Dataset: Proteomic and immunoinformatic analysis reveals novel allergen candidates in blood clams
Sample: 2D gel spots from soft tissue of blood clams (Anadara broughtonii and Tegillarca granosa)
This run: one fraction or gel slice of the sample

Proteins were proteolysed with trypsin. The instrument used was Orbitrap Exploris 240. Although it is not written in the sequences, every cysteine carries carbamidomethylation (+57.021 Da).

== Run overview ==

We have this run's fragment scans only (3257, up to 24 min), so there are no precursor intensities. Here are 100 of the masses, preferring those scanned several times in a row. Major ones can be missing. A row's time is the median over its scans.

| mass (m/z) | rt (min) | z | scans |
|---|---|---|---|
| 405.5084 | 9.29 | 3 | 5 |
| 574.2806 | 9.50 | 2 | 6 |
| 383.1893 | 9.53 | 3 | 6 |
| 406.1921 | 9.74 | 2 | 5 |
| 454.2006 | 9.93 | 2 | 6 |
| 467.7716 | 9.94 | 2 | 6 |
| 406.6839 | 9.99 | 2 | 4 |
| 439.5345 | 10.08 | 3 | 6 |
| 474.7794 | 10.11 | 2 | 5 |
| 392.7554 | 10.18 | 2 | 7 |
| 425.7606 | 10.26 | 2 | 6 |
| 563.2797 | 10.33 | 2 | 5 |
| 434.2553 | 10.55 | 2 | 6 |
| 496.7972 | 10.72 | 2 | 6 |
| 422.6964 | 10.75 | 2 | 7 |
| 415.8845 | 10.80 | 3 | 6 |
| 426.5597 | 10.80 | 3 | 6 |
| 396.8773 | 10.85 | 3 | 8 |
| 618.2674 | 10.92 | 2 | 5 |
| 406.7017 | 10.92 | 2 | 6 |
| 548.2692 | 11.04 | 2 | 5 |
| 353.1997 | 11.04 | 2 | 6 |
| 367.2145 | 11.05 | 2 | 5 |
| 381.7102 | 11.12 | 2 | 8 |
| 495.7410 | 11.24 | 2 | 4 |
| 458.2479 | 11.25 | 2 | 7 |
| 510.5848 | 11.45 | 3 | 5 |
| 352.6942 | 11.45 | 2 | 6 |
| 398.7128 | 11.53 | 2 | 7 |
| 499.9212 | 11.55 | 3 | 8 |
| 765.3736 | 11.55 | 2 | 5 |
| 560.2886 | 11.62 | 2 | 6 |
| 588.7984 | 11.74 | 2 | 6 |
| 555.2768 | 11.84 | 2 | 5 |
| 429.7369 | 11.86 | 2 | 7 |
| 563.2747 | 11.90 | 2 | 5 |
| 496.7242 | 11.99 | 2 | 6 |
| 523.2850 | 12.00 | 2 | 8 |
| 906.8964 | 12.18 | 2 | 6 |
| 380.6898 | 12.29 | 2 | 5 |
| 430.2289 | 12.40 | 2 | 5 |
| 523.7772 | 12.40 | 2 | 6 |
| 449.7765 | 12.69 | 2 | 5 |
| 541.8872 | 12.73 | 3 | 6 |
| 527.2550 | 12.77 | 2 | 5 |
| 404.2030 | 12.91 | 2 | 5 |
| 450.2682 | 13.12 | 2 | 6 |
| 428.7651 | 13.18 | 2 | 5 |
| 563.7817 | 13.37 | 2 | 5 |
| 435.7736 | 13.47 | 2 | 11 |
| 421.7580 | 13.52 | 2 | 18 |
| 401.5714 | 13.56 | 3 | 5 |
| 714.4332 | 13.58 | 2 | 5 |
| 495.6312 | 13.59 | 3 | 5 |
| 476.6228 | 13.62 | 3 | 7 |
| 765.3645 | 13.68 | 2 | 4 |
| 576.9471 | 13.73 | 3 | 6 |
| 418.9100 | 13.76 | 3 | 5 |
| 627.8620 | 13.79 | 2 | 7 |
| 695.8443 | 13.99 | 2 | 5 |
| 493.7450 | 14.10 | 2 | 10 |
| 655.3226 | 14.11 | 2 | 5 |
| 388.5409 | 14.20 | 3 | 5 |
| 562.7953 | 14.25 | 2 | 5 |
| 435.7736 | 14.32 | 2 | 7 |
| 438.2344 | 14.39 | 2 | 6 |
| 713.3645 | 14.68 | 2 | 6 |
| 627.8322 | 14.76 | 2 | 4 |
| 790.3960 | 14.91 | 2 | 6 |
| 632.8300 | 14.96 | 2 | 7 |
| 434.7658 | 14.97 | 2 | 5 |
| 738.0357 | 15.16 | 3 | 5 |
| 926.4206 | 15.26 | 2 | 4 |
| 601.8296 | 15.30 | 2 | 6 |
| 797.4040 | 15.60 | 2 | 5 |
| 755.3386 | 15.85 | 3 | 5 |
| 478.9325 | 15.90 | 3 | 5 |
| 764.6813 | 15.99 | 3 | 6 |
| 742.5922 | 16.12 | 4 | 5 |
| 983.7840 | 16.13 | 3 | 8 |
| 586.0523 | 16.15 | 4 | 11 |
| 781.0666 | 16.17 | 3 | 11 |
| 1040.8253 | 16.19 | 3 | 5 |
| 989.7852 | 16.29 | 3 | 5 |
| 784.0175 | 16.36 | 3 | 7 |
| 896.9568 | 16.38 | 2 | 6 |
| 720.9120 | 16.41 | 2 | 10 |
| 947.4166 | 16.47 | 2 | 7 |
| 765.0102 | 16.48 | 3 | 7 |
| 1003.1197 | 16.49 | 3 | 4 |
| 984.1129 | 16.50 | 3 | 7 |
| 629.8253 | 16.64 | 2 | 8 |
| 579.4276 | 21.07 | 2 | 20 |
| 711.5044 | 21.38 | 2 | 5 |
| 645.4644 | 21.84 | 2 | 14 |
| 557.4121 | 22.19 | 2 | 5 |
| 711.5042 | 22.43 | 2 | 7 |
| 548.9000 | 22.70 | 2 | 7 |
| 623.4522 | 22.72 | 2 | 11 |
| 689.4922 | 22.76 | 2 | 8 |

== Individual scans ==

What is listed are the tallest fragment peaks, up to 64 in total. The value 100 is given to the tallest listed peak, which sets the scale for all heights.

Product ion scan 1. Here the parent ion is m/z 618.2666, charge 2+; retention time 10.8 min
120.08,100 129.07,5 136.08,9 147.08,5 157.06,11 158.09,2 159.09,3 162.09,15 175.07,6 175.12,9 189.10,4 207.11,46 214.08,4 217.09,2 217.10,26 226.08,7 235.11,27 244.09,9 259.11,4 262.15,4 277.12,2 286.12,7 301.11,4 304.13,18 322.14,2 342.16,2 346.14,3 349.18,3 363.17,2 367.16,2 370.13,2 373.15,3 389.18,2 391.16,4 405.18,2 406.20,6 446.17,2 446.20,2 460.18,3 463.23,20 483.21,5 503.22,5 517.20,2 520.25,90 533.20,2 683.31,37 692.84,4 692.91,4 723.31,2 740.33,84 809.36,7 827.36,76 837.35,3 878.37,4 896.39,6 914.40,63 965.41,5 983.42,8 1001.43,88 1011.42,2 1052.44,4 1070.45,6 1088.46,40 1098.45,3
Fragment ions: y1 = 175.12, y2 = 262.15, y3 = 349.18, y4 = 406.20, y5 = 463.23, y6 = 520.25, y7 = 683.31, y7^2+ = 342.16, y8 = 740.33, y9 = 827.36, y10 = 914.40, y11 = 1001.43, y12 = 1088.46, b2 = 235.11, b3 = 322.14, y1-NH3 = 158.09, y4-NH3 = 389.18, y5-NH3 = 446.20, y6-NH3 = 503.22, y8-NH3 = 723.31, y9-H2O = 809.36, y9-H2O^2+ = 405.18, y10-H2O = 896.39, y11-H2O = 983.42, y12-H2O = 1070.45, b2-H2O = 217.10, b3-H2O = 304.13, b4-H2O = 391.16, a2 = 207.11, internal-SS-CO = 147.08, internal-SS-H2O = 157.06, internal-SS = 175.07, Imm-F = 120.08, Imm-Y = 136.08
Assignment: FSSSSGYGGGSSR
Probability: 99%

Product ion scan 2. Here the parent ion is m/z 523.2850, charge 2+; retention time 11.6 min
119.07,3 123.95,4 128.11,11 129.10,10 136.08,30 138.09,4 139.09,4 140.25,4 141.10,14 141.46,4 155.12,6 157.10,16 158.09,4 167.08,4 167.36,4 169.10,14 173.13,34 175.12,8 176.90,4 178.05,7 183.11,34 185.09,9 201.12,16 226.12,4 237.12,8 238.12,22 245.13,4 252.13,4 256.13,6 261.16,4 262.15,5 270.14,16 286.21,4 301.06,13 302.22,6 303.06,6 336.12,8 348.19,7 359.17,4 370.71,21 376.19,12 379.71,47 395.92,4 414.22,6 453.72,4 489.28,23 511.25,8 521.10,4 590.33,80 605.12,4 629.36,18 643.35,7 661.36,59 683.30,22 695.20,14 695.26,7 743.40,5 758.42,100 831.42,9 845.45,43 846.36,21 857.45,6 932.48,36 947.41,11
Fragment ions: y1 = 175.12, y2 = 262.15, y3 = 376.19, y4 = 489.28, y5 = 590.33, y6 = 661.36, y7 = 758.42, y7^2+ = 379.71, y8 = 845.45, y9 = 932.48, b2 = 201.12, y1-NH3 = 158.09, y2-NH3 = 245.13, y3-NH3 = 359.17, y6-H2O = 643.35, y7-H2O^2+ = 370.71, y8-H2O^2+ = 414.22, b2-H2O = 183.11, b3-H2O = 270.14, a2 = 173.13, internal-PA-CO = 141.10, internal-SP-CO = 157.10, internal-SP-H2O = 167.08, internal-PA = 169.10, internal-SP = 185.09, internal-SPA-H2O = 238.12, internal-SPA = 256.13
Assignment: LSSPATLNSR
Probability: 99%

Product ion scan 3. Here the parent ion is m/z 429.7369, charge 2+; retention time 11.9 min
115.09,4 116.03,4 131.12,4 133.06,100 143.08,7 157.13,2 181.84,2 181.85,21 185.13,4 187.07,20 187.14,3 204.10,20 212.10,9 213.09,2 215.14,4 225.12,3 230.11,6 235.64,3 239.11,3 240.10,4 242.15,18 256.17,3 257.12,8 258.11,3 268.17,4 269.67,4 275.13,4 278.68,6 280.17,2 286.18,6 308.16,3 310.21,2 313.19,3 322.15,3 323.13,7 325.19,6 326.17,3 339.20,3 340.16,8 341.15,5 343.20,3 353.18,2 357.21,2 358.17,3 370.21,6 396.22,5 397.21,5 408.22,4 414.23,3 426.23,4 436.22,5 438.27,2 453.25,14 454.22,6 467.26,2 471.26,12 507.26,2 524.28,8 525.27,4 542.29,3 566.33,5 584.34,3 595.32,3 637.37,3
Fragment ions: y1 = 133.06, y2 = 204.10, y3 = 275.13, b2 = 242.15, b3 = 370.21, b4 = 471.26, b5 = 584.34, y1-NH3 = 116.03, y2-NH3 = 187.07, y3-H2O = 257.12, y3-NH3 = 258.11, b2-NH3 = 225.12, b3-NH3 = 353.18, b4-H2O = 453.25, b4-NH3 = 454.22, b5-H2O = 566.33, b6-H2O = 637.37, internal-AA-CO = 115.09, internal-AA = 143.08, internal-IA-CO = 157.13, internal-IA = 185.13, internal-TI-CO = 187.14, internal-QT-H2O = 212.10, internal-TI = 215.14, internal-QT = 230.11, internal-IAA = 256.17, internal-TIA-H2O = 268.17, internal-TIA = 286.18, internal-QTI-H2O = 325.19, internal-QQT-H2O = 340.16, internal-QTI = 343.20, internal-TIAA = 357.21, internal-QQT = 358.17, internal-QTIA = 414.23
Assignment: IQQTIAAN
Probability: 99%

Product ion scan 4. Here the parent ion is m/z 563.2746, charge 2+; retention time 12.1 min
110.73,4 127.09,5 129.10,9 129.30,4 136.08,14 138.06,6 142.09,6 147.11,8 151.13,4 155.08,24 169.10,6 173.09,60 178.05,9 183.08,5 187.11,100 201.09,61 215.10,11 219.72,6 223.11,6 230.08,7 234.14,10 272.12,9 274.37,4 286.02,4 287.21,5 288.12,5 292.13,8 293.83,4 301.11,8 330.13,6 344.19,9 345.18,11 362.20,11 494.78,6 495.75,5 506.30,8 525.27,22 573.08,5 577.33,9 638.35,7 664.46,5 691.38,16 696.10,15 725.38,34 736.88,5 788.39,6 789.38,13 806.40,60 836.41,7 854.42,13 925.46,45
Fragment ions: y1 = 147.11, y2 = 234.14, y3 = 362.20, y4 = 525.27, y5 = 638.35, y6 = 725.38, y7 = 854.42, y8 = 925.46, b2 = 201.09, b3 = 272.12, y1-H2O = 129.10, y3-H2O = 344.19, y3-NH3 = 345.18, y7-H2O = 836.41, b2-H2O = 183.08, a2 = 173.09, internal-AES = 288.12, internal-YQ = 292.13, internal-EAE = 330.13, Imm-Y = 136.08
Assignment: AEAESLYQSK
Probability: 99%

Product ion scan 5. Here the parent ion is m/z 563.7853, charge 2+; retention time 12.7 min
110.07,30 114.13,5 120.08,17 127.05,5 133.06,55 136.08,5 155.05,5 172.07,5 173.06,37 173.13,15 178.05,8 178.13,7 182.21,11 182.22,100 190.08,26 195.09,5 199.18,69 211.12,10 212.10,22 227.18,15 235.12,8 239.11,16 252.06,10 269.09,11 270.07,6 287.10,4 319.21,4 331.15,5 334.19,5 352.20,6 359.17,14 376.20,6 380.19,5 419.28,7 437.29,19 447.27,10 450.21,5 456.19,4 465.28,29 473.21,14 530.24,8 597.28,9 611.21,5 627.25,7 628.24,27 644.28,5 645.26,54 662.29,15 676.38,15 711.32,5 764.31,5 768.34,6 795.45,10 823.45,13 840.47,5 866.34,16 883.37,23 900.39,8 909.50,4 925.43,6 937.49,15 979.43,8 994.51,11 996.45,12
Fragment ions: y1 = 133.06, y2 = 190.08, y6 = 662.29, y8 = 900.39, b2 = 227.18, b4 = 465.28, b6 = 676.38, b7 = 823.45, b8 = 937.49, b9 = 994.51, y2-H2O = 172.07, y2-NH3 = 173.06, y3-NH3 = 287.10, y6-NH3 = 645.26, y8-NH3 = 883.37, y9-NH3 = 996.45, b4-H2O = 447.27, a2 = 199.18, a4 = 437.29, a7 = 795.45, a8 = 909.50, internal-TH-CO = 211.12, internal-PN = 212.10, internal-HP = 235.12, internal-TH = 239.11, internal-ITH-H2O = 334.19, internal-ITH = 352.20, internal-PNF = 359.17, internal-THPN = 450.21, internal-PNFN = 473.21, internal-PNFNG = 530.24, Imm-H = 110.07, Imm-F = 120.08
Assignment: IITHPNFNGN
Probability: 99%

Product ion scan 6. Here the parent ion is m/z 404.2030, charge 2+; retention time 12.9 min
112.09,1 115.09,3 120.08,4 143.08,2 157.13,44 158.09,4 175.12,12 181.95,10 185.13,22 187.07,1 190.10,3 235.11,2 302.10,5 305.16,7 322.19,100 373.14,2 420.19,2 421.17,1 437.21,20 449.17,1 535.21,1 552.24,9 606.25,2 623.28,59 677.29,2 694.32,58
Fragment ions: y1 = 175.12, y2 = 322.19, y3 = 437.21, y4 = 552.24, y5 = 623.28, y6 = 694.32, b2 = 185.13, y1-NH3 = 158.09, y2-NH3 = 305.16, y3-NH3 = 420.19, y4-NH3 = 535.21, y5-NH3 = 606.25, y6-NH3 = 677.29, a2 = 157.13, internal-AA-CO = 115.09, internal-AA = 143.08, internal-AD = 187.07, internal-ADD = 302.10, internal-AADD = 373.14, internal-ADDF = 449.17, Imm-R-NH3 = 112.09, Imm-F = 120.08
Assignment: LAADDFR
Probability: 99%

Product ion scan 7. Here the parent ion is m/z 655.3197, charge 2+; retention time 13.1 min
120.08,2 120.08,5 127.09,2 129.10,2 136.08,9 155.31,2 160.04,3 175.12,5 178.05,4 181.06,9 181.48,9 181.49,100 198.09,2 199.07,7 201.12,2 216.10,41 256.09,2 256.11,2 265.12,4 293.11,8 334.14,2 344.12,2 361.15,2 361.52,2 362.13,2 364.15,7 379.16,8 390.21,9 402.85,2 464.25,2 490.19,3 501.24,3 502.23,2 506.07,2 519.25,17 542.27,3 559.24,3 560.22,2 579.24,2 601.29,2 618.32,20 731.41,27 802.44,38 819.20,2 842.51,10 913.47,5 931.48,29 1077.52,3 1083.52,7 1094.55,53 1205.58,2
Fragment ions: y1 = 175.12, y3 = 390.21, y4 = 519.25, y5 = 618.32, y6 = 731.41, y7 = 802.44, y8 = 931.48, y9 = 1094.55, b2 = 216.10, b3 = 379.16, b5 = 579.24, y4-H2O = 501.24, y4-NH3 = 502.23, y5-NH3 = 601.29, y8-H2O = 913.47, y9-NH3 = 1077.52, y10-NH3 = 1205.58, b2-H2O = 198.09, b2-NH3 = 199.07, b3-H2O = 361.15, b3-NH3 = 362.13, b4-H2O = 490.19, internal-YE-CO = 265.12, internal-YE = 293.11, internal-YEA = 364.15, Imm-Y = 136.08
Assignment: SQYEALVETNR
Probability: 99%

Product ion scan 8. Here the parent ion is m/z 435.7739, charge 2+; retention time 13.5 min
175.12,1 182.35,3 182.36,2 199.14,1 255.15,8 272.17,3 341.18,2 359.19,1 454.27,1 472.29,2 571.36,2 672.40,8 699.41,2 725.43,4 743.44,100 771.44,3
Fragment ions: y1 = 175.12, y2 = 272.17, y4 = 472.29, y5 = 571.36, y6 = 672.40, y7 = 743.44, b2 = 199.14, y2-NH3 = 255.15, y7-H2O = 725.43, internal-ATVS = 359.19
Assignment: [Dimethyl]-VATVSLPR
Probability: 90%

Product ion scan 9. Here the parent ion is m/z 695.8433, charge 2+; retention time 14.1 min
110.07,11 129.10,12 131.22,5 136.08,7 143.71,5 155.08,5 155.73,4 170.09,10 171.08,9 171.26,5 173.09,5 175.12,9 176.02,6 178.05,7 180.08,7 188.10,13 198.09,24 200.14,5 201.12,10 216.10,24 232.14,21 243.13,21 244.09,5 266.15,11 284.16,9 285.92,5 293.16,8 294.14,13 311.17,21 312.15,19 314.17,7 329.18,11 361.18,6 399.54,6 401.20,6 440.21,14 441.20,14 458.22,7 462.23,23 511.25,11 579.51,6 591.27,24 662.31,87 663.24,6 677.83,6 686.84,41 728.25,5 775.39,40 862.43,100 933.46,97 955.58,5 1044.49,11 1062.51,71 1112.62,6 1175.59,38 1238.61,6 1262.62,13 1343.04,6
Fragment ions: y1 = 175.12, y2 = 232.14, y3 = 361.18, y4 = 462.23, y5 = 591.27, y6 = 662.31, y7 = 775.39, y8 = 862.43, y9 = 933.46, y10 = 1062.51, y11 = 1175.59, y12 = 1262.62, b2 = 216.10, b3 = 329.18, b4 = 458.22, y10-H2O = 1044.49, b2-H2O = 198.09, b3-H2O = 311.17, b3-NH3 = 312.15, b4-H2O = 440.21, b4-NH3 = 441.20, b5-H2O = 511.25, a2 = 188.10, precursor-H2O^2+ = 686.84, internal-SL = 201.12, internal-LE = 243.13, internal-LEA = 314.17, internal-SLEA = 401.20
Assignment: QSLEASLAETEGR
Probability: 99%

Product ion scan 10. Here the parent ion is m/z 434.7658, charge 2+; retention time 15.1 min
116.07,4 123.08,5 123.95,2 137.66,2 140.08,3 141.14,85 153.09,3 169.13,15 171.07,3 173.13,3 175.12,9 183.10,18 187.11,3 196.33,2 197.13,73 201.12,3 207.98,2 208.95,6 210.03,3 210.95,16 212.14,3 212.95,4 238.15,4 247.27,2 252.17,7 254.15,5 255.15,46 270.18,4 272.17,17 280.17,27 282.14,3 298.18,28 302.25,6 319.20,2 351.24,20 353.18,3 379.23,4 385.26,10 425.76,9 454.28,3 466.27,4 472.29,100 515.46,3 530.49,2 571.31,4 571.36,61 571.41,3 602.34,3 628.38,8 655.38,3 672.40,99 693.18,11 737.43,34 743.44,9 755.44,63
Fragment ions: y1 = 175.12, y2 = 272.17, y4 = 472.29, y5 = 571.36, y7 = 755.44, b2 = 201.12, b3 = 298.18, y2-NH3 = 255.15, y4-H2O = 454.28, y7-H2O = 737.43, b3-H2O = 280.17, b4-H2O = 379.23, a2 = 173.13, a3 = 270.18, precursor-H2O^2+ = 425.76, internal-PV-CO = 169.13, internal-PV = 197.13
Assignment: LSPVISPR
Probability: 80%
Competing matches: LSPVSIPR - 20%

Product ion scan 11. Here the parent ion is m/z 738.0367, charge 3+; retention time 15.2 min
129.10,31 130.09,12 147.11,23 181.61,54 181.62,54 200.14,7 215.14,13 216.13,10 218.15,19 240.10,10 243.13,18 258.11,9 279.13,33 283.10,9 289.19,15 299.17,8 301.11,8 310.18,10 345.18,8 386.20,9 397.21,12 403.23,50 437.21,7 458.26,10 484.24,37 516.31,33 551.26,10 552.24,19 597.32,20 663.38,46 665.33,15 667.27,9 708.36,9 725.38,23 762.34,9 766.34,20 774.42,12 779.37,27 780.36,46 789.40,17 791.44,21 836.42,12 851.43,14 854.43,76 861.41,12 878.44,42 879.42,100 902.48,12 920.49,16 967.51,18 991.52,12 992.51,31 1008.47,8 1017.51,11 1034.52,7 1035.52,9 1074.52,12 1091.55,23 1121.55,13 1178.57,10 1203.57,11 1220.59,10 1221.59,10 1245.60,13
Fragment ions: y1 = 147.11, y2 = 310.18, y3 = 397.21, y4 = 484.24, y5 = 597.32, y6 = 725.38, y7 = 854.43, y8 = 967.51, b2 = 216.13, b3 = 345.18, b4 = 458.26, b7 = 789.40, b8 = 902.48, b9 = 1017.51, b11 = 1245.60, y1-H2O = 129.10, y1-NH3 = 130.09, y6-NH3 = 708.36, y7-H2O = 836.42, y10-NH3 = 1178.57
Assignment: SKELTTEIDNNIEQISSYK
Probability: 99%

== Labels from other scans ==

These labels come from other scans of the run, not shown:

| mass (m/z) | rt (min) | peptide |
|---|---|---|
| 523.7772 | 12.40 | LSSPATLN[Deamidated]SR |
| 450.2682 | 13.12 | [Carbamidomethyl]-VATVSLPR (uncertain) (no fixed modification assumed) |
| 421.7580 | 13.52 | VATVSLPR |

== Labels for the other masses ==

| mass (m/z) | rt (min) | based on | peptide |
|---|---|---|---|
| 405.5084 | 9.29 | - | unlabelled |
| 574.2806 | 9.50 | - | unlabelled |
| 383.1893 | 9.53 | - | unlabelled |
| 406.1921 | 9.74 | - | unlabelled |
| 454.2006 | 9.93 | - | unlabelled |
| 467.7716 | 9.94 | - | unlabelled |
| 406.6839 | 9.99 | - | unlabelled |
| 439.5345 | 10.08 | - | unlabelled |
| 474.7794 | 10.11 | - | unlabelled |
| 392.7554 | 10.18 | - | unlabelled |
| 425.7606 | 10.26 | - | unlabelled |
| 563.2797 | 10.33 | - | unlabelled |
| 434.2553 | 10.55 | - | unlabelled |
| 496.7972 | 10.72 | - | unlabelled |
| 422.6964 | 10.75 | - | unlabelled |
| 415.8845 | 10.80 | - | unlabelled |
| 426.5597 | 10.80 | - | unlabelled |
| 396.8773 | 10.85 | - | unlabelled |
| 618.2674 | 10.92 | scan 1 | FSSSSGYGGGSSR |
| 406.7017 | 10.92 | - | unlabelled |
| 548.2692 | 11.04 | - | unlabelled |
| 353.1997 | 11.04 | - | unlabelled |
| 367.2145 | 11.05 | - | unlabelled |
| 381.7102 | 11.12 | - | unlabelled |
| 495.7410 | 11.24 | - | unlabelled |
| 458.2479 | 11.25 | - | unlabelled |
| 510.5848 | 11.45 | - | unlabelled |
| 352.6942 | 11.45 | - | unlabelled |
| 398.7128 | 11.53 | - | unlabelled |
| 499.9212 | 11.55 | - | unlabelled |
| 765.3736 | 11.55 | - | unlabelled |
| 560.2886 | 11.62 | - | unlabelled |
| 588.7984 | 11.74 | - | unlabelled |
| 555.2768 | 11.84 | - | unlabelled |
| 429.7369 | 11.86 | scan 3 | IQQTIAAN |
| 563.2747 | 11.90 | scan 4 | AEAESLYQSK |
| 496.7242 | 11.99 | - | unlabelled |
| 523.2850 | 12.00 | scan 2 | LSSPATLNSR |
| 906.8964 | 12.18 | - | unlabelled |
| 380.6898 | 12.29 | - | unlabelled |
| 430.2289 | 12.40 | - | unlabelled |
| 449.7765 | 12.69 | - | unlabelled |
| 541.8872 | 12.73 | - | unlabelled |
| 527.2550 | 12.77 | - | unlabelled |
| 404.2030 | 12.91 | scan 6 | LAADDFR |
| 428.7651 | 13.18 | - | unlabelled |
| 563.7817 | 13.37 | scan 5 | IITHPNFNGN |
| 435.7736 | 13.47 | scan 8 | [Dimethyl]-VATVSLPR |
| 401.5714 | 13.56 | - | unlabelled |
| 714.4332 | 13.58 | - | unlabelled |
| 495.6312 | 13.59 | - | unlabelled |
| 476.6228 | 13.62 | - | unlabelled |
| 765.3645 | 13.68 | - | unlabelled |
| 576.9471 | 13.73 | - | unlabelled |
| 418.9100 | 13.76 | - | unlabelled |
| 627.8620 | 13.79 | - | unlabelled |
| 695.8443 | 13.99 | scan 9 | QSLEASLAETEGR |
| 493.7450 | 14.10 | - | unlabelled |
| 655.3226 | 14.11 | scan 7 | SQYEALVETNR |
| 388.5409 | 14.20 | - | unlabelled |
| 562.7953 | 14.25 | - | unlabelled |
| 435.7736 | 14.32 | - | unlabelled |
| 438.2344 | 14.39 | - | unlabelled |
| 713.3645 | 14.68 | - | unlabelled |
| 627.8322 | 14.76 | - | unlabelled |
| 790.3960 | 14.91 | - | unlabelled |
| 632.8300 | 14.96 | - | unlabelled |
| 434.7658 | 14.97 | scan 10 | LSPVISPR (uncertain) |
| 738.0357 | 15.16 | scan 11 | SKELTTEIDNNIEQISSYK |
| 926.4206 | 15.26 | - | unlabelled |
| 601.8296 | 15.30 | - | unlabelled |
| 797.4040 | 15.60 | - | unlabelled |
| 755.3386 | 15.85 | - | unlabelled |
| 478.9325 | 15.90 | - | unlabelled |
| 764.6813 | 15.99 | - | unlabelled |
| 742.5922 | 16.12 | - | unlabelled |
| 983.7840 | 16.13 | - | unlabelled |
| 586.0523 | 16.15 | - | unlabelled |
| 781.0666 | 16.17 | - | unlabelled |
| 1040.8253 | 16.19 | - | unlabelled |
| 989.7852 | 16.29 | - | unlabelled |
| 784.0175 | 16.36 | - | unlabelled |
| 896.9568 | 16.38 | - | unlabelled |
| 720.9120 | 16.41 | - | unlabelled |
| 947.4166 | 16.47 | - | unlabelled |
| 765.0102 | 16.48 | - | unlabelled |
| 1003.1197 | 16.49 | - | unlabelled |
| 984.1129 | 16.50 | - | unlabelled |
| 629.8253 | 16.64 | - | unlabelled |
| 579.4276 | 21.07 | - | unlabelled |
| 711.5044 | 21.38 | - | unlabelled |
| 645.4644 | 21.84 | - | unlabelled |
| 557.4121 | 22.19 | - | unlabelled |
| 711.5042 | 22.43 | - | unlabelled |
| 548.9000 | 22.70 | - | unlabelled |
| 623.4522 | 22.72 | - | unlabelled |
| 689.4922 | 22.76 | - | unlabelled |